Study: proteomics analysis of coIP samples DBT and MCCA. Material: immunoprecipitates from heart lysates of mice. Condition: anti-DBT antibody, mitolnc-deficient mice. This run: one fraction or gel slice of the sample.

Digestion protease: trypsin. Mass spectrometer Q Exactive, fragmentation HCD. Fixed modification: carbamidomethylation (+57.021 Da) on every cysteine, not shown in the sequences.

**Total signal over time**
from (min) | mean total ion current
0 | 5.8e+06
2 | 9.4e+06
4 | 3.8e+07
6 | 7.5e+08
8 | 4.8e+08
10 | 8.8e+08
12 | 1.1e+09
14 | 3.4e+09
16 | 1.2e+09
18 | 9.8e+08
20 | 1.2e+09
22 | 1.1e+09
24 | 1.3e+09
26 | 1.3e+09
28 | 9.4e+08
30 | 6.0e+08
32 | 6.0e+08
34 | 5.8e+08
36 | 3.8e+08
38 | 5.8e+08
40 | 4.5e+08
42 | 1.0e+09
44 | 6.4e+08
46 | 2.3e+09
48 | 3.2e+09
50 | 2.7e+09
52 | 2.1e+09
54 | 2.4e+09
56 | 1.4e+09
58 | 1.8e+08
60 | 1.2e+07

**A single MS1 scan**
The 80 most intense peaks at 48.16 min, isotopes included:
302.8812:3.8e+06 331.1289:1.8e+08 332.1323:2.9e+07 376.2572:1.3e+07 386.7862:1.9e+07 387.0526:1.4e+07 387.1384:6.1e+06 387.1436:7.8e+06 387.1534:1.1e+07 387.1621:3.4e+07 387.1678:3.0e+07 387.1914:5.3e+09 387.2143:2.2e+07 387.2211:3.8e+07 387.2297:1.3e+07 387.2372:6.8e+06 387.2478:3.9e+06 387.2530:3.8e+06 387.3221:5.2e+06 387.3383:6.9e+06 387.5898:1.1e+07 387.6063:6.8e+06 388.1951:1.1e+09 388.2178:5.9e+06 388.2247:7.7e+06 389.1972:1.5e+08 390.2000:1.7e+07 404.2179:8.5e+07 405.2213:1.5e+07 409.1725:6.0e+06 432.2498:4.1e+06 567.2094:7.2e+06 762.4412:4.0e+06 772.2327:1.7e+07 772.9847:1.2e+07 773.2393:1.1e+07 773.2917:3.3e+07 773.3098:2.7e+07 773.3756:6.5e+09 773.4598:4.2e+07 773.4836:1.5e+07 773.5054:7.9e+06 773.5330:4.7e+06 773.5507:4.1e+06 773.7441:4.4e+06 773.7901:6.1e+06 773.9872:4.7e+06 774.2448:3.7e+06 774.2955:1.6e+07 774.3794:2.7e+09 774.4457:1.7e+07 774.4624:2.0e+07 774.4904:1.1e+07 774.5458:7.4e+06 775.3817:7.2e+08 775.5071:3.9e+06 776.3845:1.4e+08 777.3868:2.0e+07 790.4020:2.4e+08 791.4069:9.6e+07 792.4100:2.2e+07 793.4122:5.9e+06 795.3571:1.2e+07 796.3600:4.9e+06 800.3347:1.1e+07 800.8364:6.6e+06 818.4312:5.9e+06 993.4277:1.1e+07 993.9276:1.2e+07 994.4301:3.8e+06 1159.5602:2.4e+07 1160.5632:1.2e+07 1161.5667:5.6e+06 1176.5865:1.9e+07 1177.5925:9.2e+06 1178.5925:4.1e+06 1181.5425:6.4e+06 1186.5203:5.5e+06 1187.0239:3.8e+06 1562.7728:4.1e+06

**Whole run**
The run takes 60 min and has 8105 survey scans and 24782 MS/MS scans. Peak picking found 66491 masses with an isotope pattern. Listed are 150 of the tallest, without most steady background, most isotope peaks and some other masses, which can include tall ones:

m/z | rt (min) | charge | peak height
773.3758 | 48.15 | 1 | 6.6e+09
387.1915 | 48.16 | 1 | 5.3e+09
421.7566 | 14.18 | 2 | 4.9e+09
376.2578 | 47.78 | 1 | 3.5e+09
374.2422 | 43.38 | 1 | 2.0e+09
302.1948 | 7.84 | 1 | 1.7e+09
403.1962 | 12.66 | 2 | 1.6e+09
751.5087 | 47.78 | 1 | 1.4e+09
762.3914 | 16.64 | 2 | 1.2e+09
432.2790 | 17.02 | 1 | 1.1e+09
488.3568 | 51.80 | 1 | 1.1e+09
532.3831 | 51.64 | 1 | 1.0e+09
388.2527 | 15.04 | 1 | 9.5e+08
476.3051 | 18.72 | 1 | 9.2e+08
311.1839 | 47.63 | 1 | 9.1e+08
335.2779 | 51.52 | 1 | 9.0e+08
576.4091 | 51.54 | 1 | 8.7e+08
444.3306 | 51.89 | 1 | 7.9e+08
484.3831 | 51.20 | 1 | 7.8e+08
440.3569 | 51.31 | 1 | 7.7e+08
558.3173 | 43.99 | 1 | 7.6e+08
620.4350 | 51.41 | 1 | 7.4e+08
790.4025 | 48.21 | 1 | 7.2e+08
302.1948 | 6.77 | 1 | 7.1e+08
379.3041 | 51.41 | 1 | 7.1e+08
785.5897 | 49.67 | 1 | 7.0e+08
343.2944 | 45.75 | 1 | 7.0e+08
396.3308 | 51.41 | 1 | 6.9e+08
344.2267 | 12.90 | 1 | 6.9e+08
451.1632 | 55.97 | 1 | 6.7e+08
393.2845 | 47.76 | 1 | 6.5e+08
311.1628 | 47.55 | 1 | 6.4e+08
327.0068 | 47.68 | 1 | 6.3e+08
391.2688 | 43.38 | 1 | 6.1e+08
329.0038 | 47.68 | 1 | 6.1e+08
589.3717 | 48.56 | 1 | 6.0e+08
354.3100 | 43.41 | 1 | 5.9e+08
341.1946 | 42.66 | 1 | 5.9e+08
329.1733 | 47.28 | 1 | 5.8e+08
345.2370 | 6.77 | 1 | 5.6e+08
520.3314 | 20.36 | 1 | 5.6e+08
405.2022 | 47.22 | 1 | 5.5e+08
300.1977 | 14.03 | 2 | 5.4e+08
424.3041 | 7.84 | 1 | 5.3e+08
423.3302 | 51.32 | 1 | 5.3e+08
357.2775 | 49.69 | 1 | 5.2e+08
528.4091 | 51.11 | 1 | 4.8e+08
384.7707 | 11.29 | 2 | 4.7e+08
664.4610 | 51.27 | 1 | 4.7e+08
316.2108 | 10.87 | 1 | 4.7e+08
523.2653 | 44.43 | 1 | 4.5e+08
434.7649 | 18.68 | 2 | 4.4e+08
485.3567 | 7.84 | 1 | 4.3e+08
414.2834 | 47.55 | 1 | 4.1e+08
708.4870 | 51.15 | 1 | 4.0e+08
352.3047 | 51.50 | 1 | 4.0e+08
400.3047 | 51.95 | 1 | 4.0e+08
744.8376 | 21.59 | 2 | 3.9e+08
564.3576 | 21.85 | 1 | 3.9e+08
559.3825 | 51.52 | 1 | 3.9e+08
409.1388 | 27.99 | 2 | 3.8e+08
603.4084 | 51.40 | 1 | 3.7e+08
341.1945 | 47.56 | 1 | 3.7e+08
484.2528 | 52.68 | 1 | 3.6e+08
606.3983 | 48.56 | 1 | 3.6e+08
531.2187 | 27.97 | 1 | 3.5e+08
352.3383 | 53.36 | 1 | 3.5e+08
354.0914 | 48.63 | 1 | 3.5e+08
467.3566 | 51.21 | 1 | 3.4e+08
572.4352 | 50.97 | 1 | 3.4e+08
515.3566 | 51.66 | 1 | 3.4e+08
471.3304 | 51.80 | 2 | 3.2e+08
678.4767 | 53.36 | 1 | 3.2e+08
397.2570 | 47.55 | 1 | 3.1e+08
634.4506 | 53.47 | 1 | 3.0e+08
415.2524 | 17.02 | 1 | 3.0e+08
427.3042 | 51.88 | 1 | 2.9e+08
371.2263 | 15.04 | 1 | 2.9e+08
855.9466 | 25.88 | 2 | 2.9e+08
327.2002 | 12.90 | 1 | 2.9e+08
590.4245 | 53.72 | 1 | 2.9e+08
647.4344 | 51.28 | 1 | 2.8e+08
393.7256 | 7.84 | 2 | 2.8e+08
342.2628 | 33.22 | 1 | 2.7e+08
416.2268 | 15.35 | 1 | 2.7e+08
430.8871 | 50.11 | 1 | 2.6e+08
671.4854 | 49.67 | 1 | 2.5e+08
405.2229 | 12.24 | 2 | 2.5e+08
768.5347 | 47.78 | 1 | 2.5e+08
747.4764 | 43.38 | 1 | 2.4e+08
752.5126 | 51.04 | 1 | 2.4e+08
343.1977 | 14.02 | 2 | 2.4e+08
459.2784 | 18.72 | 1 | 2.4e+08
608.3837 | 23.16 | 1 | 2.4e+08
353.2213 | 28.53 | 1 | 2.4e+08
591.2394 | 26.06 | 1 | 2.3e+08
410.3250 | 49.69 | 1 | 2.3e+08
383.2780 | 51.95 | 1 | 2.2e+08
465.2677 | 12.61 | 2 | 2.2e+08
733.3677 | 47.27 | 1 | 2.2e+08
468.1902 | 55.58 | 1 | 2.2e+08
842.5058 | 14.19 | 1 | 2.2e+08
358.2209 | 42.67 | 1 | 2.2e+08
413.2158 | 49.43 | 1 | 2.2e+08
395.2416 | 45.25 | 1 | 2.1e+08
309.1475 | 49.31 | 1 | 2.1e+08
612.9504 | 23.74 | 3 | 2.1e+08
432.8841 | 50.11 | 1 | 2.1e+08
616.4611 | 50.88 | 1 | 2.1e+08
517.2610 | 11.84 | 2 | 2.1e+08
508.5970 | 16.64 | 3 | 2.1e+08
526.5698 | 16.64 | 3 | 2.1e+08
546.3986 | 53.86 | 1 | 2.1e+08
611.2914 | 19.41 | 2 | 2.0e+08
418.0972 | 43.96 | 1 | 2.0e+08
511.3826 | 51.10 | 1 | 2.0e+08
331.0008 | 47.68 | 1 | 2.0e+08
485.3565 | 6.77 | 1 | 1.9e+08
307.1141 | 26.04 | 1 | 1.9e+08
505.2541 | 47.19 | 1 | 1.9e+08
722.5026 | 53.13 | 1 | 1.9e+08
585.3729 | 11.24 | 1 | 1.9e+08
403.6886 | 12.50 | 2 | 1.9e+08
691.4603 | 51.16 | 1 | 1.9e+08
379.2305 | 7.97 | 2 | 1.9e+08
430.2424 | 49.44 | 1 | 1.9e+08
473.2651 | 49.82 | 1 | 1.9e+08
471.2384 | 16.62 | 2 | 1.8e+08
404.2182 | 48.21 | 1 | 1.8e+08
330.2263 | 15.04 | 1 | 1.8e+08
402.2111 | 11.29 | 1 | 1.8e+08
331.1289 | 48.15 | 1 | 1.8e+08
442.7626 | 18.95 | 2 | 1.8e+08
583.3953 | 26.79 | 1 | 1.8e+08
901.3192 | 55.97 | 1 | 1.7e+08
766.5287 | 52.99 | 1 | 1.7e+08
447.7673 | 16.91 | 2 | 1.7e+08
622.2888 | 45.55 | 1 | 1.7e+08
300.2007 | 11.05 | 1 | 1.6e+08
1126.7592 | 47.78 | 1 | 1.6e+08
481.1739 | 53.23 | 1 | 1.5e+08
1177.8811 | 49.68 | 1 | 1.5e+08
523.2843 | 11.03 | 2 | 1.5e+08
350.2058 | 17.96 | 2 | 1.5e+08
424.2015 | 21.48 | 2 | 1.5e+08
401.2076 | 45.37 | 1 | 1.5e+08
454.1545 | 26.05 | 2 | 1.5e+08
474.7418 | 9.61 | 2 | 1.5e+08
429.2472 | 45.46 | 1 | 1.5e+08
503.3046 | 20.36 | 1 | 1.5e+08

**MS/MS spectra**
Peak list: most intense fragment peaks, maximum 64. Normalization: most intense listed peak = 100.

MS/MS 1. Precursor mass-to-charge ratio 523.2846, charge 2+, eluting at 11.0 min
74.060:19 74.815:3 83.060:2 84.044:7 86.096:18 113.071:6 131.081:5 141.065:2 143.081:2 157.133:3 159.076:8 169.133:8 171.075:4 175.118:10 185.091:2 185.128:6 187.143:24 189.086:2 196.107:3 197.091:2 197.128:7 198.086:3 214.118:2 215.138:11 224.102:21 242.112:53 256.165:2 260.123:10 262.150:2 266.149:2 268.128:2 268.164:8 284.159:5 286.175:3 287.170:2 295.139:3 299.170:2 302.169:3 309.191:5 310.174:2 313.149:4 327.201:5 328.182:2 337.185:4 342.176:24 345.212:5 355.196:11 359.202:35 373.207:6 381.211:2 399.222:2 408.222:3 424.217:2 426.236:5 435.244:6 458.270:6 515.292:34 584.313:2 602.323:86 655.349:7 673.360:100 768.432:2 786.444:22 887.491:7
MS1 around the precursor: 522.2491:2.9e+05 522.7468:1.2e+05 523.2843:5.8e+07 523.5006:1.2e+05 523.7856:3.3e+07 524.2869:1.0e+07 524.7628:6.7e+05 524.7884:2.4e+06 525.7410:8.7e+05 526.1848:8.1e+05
Assigned peaks:
- y1 +R, 175.12
- y2 +S, 262.15
- y3 +P, 359.20
- y4 +V, 458.27
- y5 +G, 515.29
- y6 +S, 602.32
- y7 +A, 673.36
- y7^2, 337.19
- y8 +L, 786.44
- y9 +T, 887.49
- b2 +AS, 159.08
- b3 +T, 260.12
- b4 +L, 373.21
- y3-NH3, 342.18
- y6-H2O, 584.31
- y7-H2O, 655.35
- y7-H2O^2, 328.18
- y8-H2O, 768.43
- y9-H2O^2, 435.24
- b2-H2O, 141.07
- b3-H2O, 242.11
- b4-H2O, 355.20
- b5-H2O, 426.24
- a2, 131.08
- a4, 345.21
- int LA-CO, 157.13
- int VP-CO, 169.13
- int ST-H2O, 171.08
- int PS, 185.09
- int LA, 185.13
- int TL-CO, 187.14
- int ST, 189.09
- int VP, 197.13
- int TL, 215.14
- int VPS-H2O, 266.15
- int TLA-H2O, 268.16
- int VPS, 284.16
- int TLA, 286.18
- int STL, 302.17
- imm T, 74.06
- imm L/I, 86.10
Top hit: ASTLASGVPSR (99%)

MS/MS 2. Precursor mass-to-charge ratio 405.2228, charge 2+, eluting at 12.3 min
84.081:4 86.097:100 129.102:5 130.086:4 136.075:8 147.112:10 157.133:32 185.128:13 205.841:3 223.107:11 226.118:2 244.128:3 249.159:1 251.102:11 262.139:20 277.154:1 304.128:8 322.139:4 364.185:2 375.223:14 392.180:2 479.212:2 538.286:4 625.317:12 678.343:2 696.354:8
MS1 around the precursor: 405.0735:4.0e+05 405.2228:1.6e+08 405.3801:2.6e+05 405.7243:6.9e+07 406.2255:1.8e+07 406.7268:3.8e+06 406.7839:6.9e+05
Assigned peaks:
- y1 +K, 147.11
- y2 +D, 262.14
- y3 +L, 375.22
- y4 +Y, 538.29
- y5 +S, 625.32
- y6 +A, 696.35
- b2 +LA, 185.13
- y1-H2O, 129.10
- y1-NH3, 130.09
- y2-H2O, 244.13
- y6-H2O, 678.34
- a2, 157.13
- int SY-CO, 223.11
- int YL-CO, 249.16
- int SY, 251.10
- int YL, 277.15
- int ASY-H2O, 304.13
- int ASY, 322.14
- int SYL, 364.19
- int YLD, 392.18
- int SYLD, 479.21
- imm K-NH3, 84.08
- imm L/I, 86.10
- imm Y, 136.08
Top hit: LASYLDK (99%)
Source protein: Keratin, type I cytoskeletal 10 (KRT10, P13645, Homo sapiens) (or a close relative), a common contaminant

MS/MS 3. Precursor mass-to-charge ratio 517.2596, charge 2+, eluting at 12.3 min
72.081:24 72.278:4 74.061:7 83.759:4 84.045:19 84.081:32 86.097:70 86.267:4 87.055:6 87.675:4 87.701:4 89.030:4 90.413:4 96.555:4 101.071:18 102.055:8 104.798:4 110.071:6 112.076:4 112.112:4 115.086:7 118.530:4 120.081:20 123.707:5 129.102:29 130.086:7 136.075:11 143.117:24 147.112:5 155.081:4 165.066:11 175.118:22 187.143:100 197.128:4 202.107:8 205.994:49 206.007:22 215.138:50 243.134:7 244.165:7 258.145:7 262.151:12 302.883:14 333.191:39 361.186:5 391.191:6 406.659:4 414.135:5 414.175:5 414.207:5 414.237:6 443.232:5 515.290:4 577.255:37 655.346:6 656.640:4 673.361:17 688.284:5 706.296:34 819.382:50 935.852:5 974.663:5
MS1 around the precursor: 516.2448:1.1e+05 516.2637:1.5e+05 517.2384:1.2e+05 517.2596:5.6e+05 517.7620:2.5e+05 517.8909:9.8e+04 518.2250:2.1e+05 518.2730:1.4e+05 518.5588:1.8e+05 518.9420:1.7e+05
Assigned peaks:
- y1 +R, 175.12
- y2 +S, 262.15
- y3 +E, 391.19
- y5 +GE, 577.26
- y6 +E, 706.30
- y7 +L, 819.38
- b2 +TL, 215.14
- y6-H2O, 688.28
- b2-H2O, 197.13
- a1, 74.06
- a2, 187.14
- int LE, 243.13
- imm E-H2O, 84.05
- imm L/I, 86.10
- imm E, 102.06
Top hit: TLLEGEESR (99%)
Source protein: Keratin, type II cytoskeletal 1 (KRT1, P04264, Homo sapiens) (or a close relative), a common contaminant

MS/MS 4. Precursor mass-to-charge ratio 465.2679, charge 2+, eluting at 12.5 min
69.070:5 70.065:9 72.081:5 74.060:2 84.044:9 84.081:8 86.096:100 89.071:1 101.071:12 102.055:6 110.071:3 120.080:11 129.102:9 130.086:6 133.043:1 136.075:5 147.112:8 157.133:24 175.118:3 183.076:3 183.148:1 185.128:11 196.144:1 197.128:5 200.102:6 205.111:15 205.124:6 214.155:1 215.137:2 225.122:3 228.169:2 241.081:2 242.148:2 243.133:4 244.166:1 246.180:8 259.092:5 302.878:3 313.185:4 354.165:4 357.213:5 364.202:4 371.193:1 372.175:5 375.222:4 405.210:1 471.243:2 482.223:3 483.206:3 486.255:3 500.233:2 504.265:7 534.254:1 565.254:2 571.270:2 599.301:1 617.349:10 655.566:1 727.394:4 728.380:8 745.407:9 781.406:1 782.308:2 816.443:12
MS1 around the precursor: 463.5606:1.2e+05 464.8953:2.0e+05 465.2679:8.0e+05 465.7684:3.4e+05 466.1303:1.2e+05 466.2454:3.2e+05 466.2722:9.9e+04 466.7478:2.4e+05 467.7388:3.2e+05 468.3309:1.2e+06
Assigned peaks:
- y1 +K, 147.11
- y2 +V, 246.18
- y3 +E, 375.22
- y4 +E, 504.27
- y5 +L, 617.35
- y6 +Q, 745.41
- y7 +A, 816.44
- b2 +IA, 185.13
- b3 +Q, 313.19
- y1-H2O, 129.10
- y1-NH3, 130.09
- y2-H2O, 228.17
- y3-H2O, 357.21
- y4-H2O, 486.26
- y6-H2O, 727.39
- y6-NH3, 728.38
- y6-H2O^2, 364.20
- a2, 157.13
- int AQ, 200.10
- int QL-CO, 214.16
- int LE-CO, 215.14
- int LE-H2O, 225.12
- int EE-H2O, 241.08
- int QL, 242.15
- int LE, 243.13
- int EE, 259.09
- int LEE-H2O, 354.17
- int QLE, 371.19
- int LEE, 372.18
- int LEEV, 471.24
- int QLEE, 500.23
- imm V, 72.08
- imm E-H2O, 84.04
- imm K-NH3, 84.08
- imm L/I, 86.10
- imm Q, 101.07
- imm E, 102.06
Top hit: IAQLEEVK (99%)
Source protein: ATP synthase peripheral stalk subunit b, mitochondrial (Atp5pb, Q9CQQ7)

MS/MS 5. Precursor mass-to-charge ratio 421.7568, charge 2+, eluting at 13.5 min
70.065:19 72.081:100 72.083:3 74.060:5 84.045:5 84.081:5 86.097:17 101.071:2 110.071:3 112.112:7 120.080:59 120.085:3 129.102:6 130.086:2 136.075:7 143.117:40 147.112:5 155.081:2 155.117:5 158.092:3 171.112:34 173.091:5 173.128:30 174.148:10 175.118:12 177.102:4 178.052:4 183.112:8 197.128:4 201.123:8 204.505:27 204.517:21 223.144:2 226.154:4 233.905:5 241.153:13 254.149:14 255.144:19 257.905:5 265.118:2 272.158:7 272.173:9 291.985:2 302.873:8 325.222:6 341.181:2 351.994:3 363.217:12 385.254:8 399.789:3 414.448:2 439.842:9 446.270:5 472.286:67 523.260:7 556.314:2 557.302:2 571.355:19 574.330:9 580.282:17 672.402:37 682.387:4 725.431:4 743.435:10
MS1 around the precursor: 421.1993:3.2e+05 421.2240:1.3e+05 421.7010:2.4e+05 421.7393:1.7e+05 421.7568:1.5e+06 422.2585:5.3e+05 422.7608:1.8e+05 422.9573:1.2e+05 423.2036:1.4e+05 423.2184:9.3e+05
Assigned peaks:
- y1 +R, 175.12
- y2 +P, 272.17
- y3 +L, 385.25
- y4 +S, 472.29
- y6 +TV, 672.40
- y7 +A, 743.44
- b2 +VA, 171.11
- b3 +T, 272.16
- y1-NH3, 158.09
- y2-NH3, 255.14
- y7-H2O, 725.43
- y7-H2O^2, 363.22
- b3-H2O, 254.15
- a2, 143.12
- int AT-H2O, 155.08
- int AT, 173.09
- int TV-CO, 173.13
- int TV-H2O, 183.11
- int TV, 201.12
- imm P, 70.07
- imm V, 72.08
- imm T, 74.06
- imm L/I, 86.10
Top hit: VATVSLPR (99%)
Source protein: Trypsin (P00761, Sus scrofa), a common contaminant

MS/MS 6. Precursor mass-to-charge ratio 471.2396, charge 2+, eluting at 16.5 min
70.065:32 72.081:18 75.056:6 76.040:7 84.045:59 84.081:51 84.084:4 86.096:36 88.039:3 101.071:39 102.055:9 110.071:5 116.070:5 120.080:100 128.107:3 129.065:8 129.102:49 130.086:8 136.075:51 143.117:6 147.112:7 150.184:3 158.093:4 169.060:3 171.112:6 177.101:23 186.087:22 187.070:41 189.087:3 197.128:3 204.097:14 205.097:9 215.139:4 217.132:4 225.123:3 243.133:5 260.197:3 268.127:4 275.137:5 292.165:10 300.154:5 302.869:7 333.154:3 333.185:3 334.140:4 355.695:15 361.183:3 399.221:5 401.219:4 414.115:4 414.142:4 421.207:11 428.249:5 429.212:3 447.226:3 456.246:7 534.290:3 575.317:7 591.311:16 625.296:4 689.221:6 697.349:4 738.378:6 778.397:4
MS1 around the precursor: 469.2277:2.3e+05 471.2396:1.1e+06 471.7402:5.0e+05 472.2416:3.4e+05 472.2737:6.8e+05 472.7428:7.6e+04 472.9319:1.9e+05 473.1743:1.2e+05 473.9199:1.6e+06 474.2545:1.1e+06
Assigned peaks:
- y1 +G, 76.04
- y2 +Q, 204.10
- b2 +YK, 292.17
- b3 +E, 421.21
- b4 +L, 534.29
- b5 +G, 591.31
- b6 +F, 738.38
- y2-H2O, 186.09
- y2-NH3, 187.07
- y3-H2O, 333.15
- y3-NH3, 334.14
- b2-NH3, 275.14
- b6-NH3^2, 361.18
- int ELG, 300.15
- int KELG, 428.25
- imm E-H2O, 84.05
- imm K-NH3, 84.08
- imm L/I, 86.10
- imm Q, 101.07
- imm E, 102.06
- imm F, 120.08
- imm Y, 136.08
Top hit: YKELGFQG (99%)
Source protein: Myoglobin (Mb, P04247)

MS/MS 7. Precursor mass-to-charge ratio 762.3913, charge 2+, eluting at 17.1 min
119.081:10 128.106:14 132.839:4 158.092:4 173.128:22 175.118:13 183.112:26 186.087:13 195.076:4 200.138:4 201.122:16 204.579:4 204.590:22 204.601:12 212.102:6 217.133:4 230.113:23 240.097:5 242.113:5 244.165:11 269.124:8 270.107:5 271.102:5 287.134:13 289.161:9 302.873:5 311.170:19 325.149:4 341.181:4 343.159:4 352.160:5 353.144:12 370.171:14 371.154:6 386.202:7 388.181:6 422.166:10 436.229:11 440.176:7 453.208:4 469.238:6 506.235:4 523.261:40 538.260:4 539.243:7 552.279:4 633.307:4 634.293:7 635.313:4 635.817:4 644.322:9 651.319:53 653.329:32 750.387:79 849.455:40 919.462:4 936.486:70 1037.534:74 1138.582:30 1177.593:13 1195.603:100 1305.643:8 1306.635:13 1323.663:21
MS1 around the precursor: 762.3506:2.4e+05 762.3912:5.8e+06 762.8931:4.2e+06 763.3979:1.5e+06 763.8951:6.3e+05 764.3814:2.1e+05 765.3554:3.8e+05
Assigned peaks:
- y1 +R, 175.12
- y2 +N, 289.16
- y3 +F, 436.23
- y4 +S, 523.26
- y5 +Q, 651.32
- y6 +V, 750.39
- y7 +V, 849.46
- y8 +S, 936.49
- y9 +T, 1037.53
- y10 +T, 1138.58
- y11 +G, 1195.60
- y12 +Q, 1323.66
- b2 +VT, 201.12
- b4 +QG, 386.20
- y1-NH3, 158.09
- y4-NH3, 506.24
- y5-H2O, 633.31
- y5-NH3, 634.29
- y8-NH3, 919.46
- y11-H2O, 1177.59
- y12-H2O, 1305.64
- y12-NH3, 1306.64
- y12-H2O^2, 653.33
- b2-H2O, 183.11
- b3-H2O, 311.17
- b5-H2O, 469.24
- a2, 173.13
- int QG, 186.09
- int TQ-H2O, 212.10
- int TQ, 230.11
- int TQG-H2O, 269.12
- int TQG, 287.13
- int TQGT, 388.18
Top hit: VTQGTTSVVQSFNR (99%)

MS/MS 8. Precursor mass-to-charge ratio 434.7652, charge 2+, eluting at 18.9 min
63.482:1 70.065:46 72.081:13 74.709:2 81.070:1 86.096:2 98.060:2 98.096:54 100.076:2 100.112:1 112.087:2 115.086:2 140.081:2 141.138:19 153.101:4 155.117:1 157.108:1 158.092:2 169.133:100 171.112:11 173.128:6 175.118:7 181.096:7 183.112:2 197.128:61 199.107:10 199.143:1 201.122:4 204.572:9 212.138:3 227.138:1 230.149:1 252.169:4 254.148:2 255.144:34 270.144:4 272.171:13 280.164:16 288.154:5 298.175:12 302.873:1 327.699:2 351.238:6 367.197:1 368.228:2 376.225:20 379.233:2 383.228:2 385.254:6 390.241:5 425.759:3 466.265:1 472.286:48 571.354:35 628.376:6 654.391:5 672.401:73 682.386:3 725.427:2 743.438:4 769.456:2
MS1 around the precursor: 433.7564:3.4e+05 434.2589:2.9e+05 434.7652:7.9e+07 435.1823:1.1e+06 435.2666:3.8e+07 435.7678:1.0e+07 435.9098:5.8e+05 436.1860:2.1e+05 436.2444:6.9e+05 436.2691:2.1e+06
Assigned peaks:
- y1 +R, 175.12
- y2 +P, 272.17
- y4 +IS, 472.29
- y5 +V, 571.35
- b2 +LS, 201.12
- b3 +P, 298.18
- y1-H2O, 157.11
- y1-NH3, 158.09
- y2-NH3, 255.14
- b2-H2O, 183.11
- b3-H2O, 280.16
- b4-H2O, 379.23
- a2, 173.13
- prec-H2O^2, 425.76
- imm P, 70.07
- imm V, 72.08
- imm L/I, 86.10
- imm R-NH3, 112.09
Top hit: LSPVISPR (50%); or LSPVSIPR (40%)
Source protein: Phosphodiesterase (Pde4d, F6QFD1), if the peptide is right

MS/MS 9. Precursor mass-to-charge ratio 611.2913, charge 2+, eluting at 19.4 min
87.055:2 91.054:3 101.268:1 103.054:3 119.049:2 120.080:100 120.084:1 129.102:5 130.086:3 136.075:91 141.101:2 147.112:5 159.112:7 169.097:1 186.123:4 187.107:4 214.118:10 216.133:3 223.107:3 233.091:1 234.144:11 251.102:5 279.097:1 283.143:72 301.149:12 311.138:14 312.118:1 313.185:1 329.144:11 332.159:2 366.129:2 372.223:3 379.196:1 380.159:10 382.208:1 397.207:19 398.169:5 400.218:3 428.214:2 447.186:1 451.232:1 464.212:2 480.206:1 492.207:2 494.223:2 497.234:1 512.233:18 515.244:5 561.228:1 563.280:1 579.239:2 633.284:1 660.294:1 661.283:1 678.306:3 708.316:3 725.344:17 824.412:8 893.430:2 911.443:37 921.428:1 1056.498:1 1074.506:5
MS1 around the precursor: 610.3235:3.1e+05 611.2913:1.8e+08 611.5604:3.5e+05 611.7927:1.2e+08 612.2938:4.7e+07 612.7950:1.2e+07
Assigned peaks:
- y1 +K, 147.11
- y2 +S, 234.14
- y3 +Y, 397.21
- y4 +D, 512.23
- y6 +NV, 725.34
- y7 +V, 824.41
- y8 +S, 911.44
- y9 +Y, 1074.51
- b2 +FY, 311.14
- b3 +S, 398.17
- b4 +V, 497.23
- y1-H2O, 129.10
- y1-NH3, 130.09
- y2-H2O, 216.13
- y3-H2O, 379.20
- y4-H2O, 494.22
- y6-NH3, 708.32
- y8-H2O, 893.43
- y9-H2O, 1056.50
- b3-H2O, 380.16
- a2, 283.14
- int SV-CO, 159.11
- int SV-H2O, 169.10
- int VN-CO, 186.12
- int SV, 187.11
- int VN, 214.12
- int YS-CO, 223.11
- int YS-H2O, 233.09
- int YS, 251.10
- int DY, 279.10
- int SVN, 301.15
- int VNV, 313.19
- int NVD, 329.14
- int DYS, 366.13
- int SVNV, 400.22
- int VNVD, 428.21
- int YSVN, 464.21
- int NVDY, 492.21
- imm N, 87.06
- imm F, 120.08
- imm Y, 136.08
Top hit: FYSVNVDYSK (99%)
Source protein: Cytochrome c oxidase subunit NDUFA4 (Ndufa4, Q62425)

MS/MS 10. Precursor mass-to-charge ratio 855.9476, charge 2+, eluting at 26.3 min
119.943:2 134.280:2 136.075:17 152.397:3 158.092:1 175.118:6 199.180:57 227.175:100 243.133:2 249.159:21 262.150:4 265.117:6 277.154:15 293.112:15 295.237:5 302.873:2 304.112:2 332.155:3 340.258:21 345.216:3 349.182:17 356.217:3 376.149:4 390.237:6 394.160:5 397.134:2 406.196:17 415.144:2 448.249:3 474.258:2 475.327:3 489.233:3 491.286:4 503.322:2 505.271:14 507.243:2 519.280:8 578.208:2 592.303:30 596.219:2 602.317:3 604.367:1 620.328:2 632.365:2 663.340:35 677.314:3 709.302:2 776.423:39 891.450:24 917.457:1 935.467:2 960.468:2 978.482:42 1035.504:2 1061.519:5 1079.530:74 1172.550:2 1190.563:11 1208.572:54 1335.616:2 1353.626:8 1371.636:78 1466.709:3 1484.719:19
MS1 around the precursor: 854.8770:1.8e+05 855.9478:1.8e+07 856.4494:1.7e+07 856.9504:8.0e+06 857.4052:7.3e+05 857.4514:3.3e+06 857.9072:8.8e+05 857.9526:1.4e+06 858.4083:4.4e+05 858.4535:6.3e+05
Assigned peaks:
- y1 +R, 175.12
- y2 +S, 262.15
- y3 +S, 349.18
- y4 +V, 448.25
- y5 +G, 505.27
- y6 +S, 592.30
- y12, 1208.57
- y13 +Y, 1371.64
- y14 +I, 1484.72
- b2 +LL, 227.18
- b3 +I, 340.26
- b4 +Y, 503.32
- y1-NH3, 158.09
- y3-NH3, 332.16
- y12-H2O, 1190.56
- y13-H2O, 1353.63
- y13-H2O^2, 677.31
- y14-H2O, 1466.71
- a2, 199.18
- a4, 475.33
- int IY-CO, 249.16
- int IY, 277.15
- int LIY, 390.24
- imm Y, 136.08
Top hit: LLIYSTSNLNSGVSSR (75%); or other (25%)

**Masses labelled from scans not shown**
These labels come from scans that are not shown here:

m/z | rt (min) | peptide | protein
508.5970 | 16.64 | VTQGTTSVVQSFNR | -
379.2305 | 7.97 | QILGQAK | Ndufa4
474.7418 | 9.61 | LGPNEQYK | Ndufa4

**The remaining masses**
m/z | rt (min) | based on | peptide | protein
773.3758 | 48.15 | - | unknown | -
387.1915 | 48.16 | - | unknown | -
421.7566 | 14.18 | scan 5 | VATVSLPR | Trypsin (P00761) of Sus scrofa, a contaminant
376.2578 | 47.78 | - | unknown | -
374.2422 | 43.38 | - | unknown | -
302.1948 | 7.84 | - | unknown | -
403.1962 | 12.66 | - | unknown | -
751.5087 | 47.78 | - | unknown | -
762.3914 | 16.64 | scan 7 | VTQGTTSVVQSFNR | -
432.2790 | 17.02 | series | probably an ethoxylated polymer, one of a series with steps of C2H4O | -
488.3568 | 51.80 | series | probably an ethoxylated polymer, one of a series with steps of C2H4O | -
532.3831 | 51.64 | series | probably an ethoxylated polymer, one of a series with steps of C2H4O | -
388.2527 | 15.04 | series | probably an ethoxylated polymer, one of a series with steps of C2H4O | -
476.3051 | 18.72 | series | probably an ethoxylated polymer, one of a series with steps of C2H4O | -
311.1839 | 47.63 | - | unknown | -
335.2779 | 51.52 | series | probably an ethoxylated polymer, one of a series with steps of C2H4O | -
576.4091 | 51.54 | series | probably an ethoxylated polymer, one of a series with steps of C2H4O | -
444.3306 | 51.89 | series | probably an ethoxylated polymer, one of a series with steps of C2H4O | -
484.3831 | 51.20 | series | probably an ethoxylated polymer, one of a series with steps of C2H4O | -
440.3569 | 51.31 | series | probably an ethoxylated polymer, one of a series with steps of C2H4O | -
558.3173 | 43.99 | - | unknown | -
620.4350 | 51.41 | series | probably an ethoxylated polymer, one of a series with steps of C2H4O | -
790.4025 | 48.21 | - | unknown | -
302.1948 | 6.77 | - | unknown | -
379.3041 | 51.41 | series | probably an ethoxylated polymer, one of a series with steps of C2H4O | -
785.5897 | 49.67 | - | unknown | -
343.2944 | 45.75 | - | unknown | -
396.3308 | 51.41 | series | probably an ethoxylated polymer, one of a series with steps of C2H4O | -
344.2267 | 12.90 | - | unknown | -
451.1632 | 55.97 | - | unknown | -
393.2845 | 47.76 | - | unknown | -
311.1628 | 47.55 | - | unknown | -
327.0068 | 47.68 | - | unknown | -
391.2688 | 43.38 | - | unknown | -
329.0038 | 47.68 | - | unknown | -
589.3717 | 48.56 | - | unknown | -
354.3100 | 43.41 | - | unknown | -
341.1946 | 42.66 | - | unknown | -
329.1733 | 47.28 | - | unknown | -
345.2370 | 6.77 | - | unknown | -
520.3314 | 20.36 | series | probably an ethoxylated polymer, one of a series with steps of C2H4O | -
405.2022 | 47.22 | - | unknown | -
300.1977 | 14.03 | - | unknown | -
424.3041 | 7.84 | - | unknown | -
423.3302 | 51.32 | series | probably an ethoxylated polymer, one of a series with steps of C2H4O | -
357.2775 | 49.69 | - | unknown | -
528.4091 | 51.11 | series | probably an ethoxylated polymer, one of a series with steps of C2H4O | -
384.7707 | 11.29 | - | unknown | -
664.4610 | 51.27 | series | probably an ethoxylated polymer, one of a series with steps of C2H4O | -
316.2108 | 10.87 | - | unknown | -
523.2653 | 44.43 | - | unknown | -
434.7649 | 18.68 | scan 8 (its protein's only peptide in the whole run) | LSPVISPR (only a guess) | Pde4d, if the peptide is right (rests on one peptide)
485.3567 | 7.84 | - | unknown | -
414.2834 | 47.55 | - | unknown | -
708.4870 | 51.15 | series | probably an ethoxylated polymer, one of a series with steps of C2H4O | -
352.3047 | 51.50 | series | probably an ethoxylated polymer, one of a series with steps of C2H4O | -
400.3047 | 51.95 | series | probably an ethoxylated polymer, one of a series with steps of C2H4O | -
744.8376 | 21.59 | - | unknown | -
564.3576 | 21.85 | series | probably an ethoxylated polymer, one of a series with steps of C2H4O | -
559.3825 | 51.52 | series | probably an ethoxylated polymer, one of a series with steps of C2H4O | -
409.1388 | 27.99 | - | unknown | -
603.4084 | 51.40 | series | probably an ethoxylated polymer, one of a series with steps of C2H4O | -
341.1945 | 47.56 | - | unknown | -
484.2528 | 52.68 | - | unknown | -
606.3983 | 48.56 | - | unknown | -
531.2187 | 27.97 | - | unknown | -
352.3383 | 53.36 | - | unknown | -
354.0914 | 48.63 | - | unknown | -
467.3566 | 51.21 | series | probably an ethoxylated polymer, one of a series with steps of C2H4O | -
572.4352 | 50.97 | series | probably an ethoxylated polymer, one of a series with steps of C2H4O | -
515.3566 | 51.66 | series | probably an ethoxylated polymer, one of a series with steps of C2H4O | -
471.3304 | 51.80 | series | probably an ethoxylated polymer, one of a series with steps of C2H4O | -
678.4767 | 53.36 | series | probably an ethoxylated polymer, one of a series with steps of C2H4O | -
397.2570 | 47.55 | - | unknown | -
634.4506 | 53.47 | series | probably an ethoxylated polymer, one of a series with steps of C2H4O | -
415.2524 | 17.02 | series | probably an ethoxylated polymer, one of a series with steps of C2H4O | -
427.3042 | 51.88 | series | probably an ethoxylated polymer, one of a series with steps of C2H4O | -
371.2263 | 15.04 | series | probably an ethoxylated polymer, one of a series with steps of C2H4O | -
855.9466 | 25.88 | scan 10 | LLIYSTSNLNSGVSSR (uncertain) | -
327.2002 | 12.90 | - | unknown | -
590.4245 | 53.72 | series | probably an ethoxylated polymer, one of a series with steps of C2H4O | -
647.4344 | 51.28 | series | probably an ethoxylated polymer, one of a series with steps of C2H4O | -
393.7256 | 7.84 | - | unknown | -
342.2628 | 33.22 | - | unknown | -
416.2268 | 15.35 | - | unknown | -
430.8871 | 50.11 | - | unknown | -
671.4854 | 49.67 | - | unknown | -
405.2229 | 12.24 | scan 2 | LASYLDK | KRT10 of Homo sapiens (or a close relative), a contaminant
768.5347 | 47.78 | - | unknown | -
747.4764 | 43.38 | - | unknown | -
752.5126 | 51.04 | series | probably an ethoxylated polymer, one of a series with steps of C2H4O | -
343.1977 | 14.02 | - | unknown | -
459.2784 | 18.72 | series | probably an ethoxylated polymer, one of a series with steps of C2H4O | -
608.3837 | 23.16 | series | probably an ethoxylated polymer, one of a series with steps of C2H4O | -
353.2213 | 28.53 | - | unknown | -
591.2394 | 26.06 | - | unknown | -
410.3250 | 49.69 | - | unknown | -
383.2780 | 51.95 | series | probably an ethoxylated polymer, one of a series with steps of C2H4O | -
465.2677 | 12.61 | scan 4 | IAQLEEVK | Atp5pb
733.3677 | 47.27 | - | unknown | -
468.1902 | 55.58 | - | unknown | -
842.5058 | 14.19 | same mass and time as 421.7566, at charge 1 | VATVSLPR | Trypsin (P00761) of Sus scrofa, a contaminant
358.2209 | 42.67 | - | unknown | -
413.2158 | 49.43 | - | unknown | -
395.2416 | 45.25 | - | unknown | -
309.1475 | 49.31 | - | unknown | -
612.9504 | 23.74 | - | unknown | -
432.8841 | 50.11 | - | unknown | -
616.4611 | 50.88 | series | probably an ethoxylated polymer, one of a series with steps of C2H4O | -
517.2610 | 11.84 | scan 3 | TLLEGEESR | KRT1 of Homo sapiens (or a close relative), a contaminant
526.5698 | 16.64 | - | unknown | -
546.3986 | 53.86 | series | probably an ethoxylated polymer, one of a series with steps of C2H4O | -
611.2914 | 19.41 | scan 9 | FYSVNVDYSK | Ndufa4
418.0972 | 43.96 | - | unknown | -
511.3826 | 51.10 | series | probably an ethoxylated polymer, one of a series with steps of C2H4O | -
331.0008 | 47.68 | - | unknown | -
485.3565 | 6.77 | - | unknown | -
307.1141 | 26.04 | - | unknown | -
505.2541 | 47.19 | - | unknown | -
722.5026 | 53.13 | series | probably an ethoxylated polymer, one of a series with steps of C2H4O | -
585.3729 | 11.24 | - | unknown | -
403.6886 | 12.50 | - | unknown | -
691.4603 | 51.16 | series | probably an ethoxylated polymer, one of a series with steps of C2H4O | -
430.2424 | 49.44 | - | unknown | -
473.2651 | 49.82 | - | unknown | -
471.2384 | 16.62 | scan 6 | YKELGFQG | Mb
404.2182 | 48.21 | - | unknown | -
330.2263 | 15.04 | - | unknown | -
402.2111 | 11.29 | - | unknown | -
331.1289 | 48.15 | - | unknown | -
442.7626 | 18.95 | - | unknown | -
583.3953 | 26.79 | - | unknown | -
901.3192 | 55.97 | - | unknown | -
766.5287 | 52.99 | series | probably an ethoxylated polymer, one of a series with steps of C2H4O | -
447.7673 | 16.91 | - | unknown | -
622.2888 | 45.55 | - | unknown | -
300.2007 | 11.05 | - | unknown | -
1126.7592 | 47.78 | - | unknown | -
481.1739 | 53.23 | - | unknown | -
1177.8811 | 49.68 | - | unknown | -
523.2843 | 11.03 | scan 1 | ASTLASGVPSR | -
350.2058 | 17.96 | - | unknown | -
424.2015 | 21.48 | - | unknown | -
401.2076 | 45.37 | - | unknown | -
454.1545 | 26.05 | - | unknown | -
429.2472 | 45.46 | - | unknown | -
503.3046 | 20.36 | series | probably an ethoxylated polymer, one of a series with steps of C2H4O | -

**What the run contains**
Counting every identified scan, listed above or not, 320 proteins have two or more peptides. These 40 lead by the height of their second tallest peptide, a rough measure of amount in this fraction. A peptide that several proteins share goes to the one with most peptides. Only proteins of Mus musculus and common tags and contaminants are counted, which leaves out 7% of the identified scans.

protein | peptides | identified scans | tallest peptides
Cytochrome c oxidase subunit NDUFA4 (Ndufa4, Q62425) | 10 | 51 | 2.0e+08 1.9e+08 1.5e+08
Keratin, type I cytoskeletal 10 (KRT10, P13645, Homo sapiens), a common contaminant | 42 | 130 | 2.5e+08 1.4e+08 1.3e+08
Myoglobin (Mb, P04247) | 20 | 87 | 1.8e+08 1.4e+08 5.1e+07
Keratin, type II cytoskeletal 1 (KRT1, P04264, Homo sapiens), a common contaminant | 52 | 182 | 2.1e+08 1.2e+08 1.1e+08
Trypsin (P00761, Sus scrofa), a common contaminant | 12 | 91 | 4.9e+09 9.1e+07 2.2e+07
Keratin, type II cytoskeletal 2 epidermal (KRT2, P35908, Homo sapiens), a common contaminant | 44 | 84 | 7.5e+07 7.4e+07 7.3e+07
Keratin, type I cytoskeletal 9 (KRT9, P35527, Homo sapiens), a common contaminant | 34 | 80 | 6.8e+07 6.6e+07 4.3e+07
ATP synthase peripheral stalk subunit OSCP, mitochondrial (Atp5po, Q9DB20) | 16 | 57 | 7.3e+07 6.5e+07 5.9e+07
Alpha-crystallin B chain (Cryab, P23927) | 15 | 52 | 1.3e+08 6.2e+07 3.7e+07
Hemoglobin subunit beta-1 (Hbb-b1, P02088) | 15 | 54 | 7.7e+07 6.1e+07 5.5e+07
Albumin (ALB, P02769, Bos taurus), a common contaminant | 44 | 118 | 5.6e+07 5.4e+07 5.3e+07
Cytochrome b-c1 complex subunit 8 (Uqcrq, Q9CQ69) | 11 | 25 | 9.1e+07 5.2e+07 3.9e+07
Hemoglobin subunit alpha (Hba, P01942) | 11 | 32 | 5.7e+07 4.3e+07 2.1e+07
ATP synthase peripheral stalk subunit b, mitochondrial (Atp5pb, Q9CQQ7) | 18 | 61 | 2.2e+08 3.9e+07 3.7e+07
Immunoglobulin G-binding protein G (spg, P06654, Streptococcus sp.), a common contaminant | 15 | 31 | 4.4e+07 3.6e+07 9.0e+06
Mitochondrial pyruvate carrier 1 (Mpc1, P63030) | 5 | 7 | 3.9e+07 2.9e+07 5.7e+06
Cysteine and glycine-rich protein 3 (Csrp3, P50462) | 15 | 38 | 2.6e+07 2.3e+07 1.2e+07
Fatty acid-binding protein, heart (Fabp3, P11404) | 7 | 11 | 3.7e+07 2.3e+07 1.4e+07
ATP synthase peripheral stalk subunit d, mitochondrial (Atp5pd, Q9DCX2) | 14 | 37 | 2.3e+07 2.2e+07 1.4e+07
Ras-related protein Rab-1A (Rab1a, P62821) | 13 | 18 | 2.5e+07 2.0e+07 1.1e+07
Histone H3.3 (H3-3a, P84244) (or a close relative) | 4 | 6 | 3.1e+07 1.9e+07 2.7e+06
ATP synthase F(0) complex subunit f, mitochondrial (Atp5mf, P56135) | 4 | 7 | 1.9e+07 1.8e+07 4.7e+06
Lipoamide acyltransferase component of branched-chain alpha-keto acid dehydrogenase complex, mitochondrial (Dbt, P53395) | 18 | 34 | 3.0e+07 1.7e+07 7.8e+06
Peroxiredoxin-2 (Prdx2, Q61171) | 10 | 15 | 1.8e+07 1.7e+07 7.2e+06
Peroxiredoxin-1 (Prdx1, P35700) | 11 | 13 | 2.2e+07 1.7e+07 1.2e+07
ADP/ATP translocase 1 (Slc25a4, P48962) | 22 | 38 | 3.5e+07 1.6e+07 1.4e+07
Myosin regulatory light chain 2, ventricular/cardiac muscle isoform (Myl2, P51667) | 11 | 23 | 1.6e+07 1.6e+07 7.1e+06
Cytochrome c oxidase subunit 2 (Mtco2, P00405) | 5 | 16 | 1.9e+07 1.5e+07 3.5e+06
Histone H2A type 2-A (Hist2h2aa1, Q6GSS7) (or a close relative) | 4 | 8 | 1.9e+07 1.5e+07 2.6e+06
ATP synthase F(1) complex subunit delta, mitochondrial (Atp5f1d, Q9D3D9) | 3 | 5 | 2.4e+07 1.5e+07 4.7e+05
ATP synthase F(0) complex subunit e, mitochondrial (Atp5me, Q06185) | 9 | 14 | 2.8e+07 1.3e+07 1.1e+07
Adenylate kinase isoenzyme 1 (Ak1, Q9R0Y5) | 14 | 26 | 1.7e+07 1.2e+07 8.1e+06
Histone H2B type 1-C/E/G (H2bc4, Q6ZWY9) (or a close relative) | 5 | 11 | 1.4e+07 1.1e+07 2.9e+06
Thioredoxin-dependent peroxide reductase, mitochondrial (Prdx3, P20108) | 8 | 20 | 2.9e+07 1.0e+07 5.0e+06
Keratin, type II cytoskeletal 5 (KRT5, P13647, Homo sapiens), a common contaminant | 25 | 31 | 1.1e+07 9.2e+06 8.8e+06
Histone H4 (H4c1, P62806) | 7 | 13 | 9.4e+06 8.8e+06 8.7e+06
Cytochrome b-c1 complex subunit Rieske, mitochondrial (Uqcrfs1, Q9CR68) | 11 | 15 | 1.0e+07 8.5e+06 7.9e+06
ADP-ribosylation factor 1 (Arf1, P84078) (or a close relative) | 11 | 21 | 9.0e+06 8.4e+06 8.2e+06
Small ribosomal subunit protein bS16m (Mrps16, Q9CPX7) | 7 | 9 | 1.5e+07 8.2e+06 2.1e+06
ATP synthase F(0) complex subunit g, mitochondrial (Atp5mg, Q9CPQ8) | 9 | 24 | 3.2e+07 8.1e+06 5.6e+06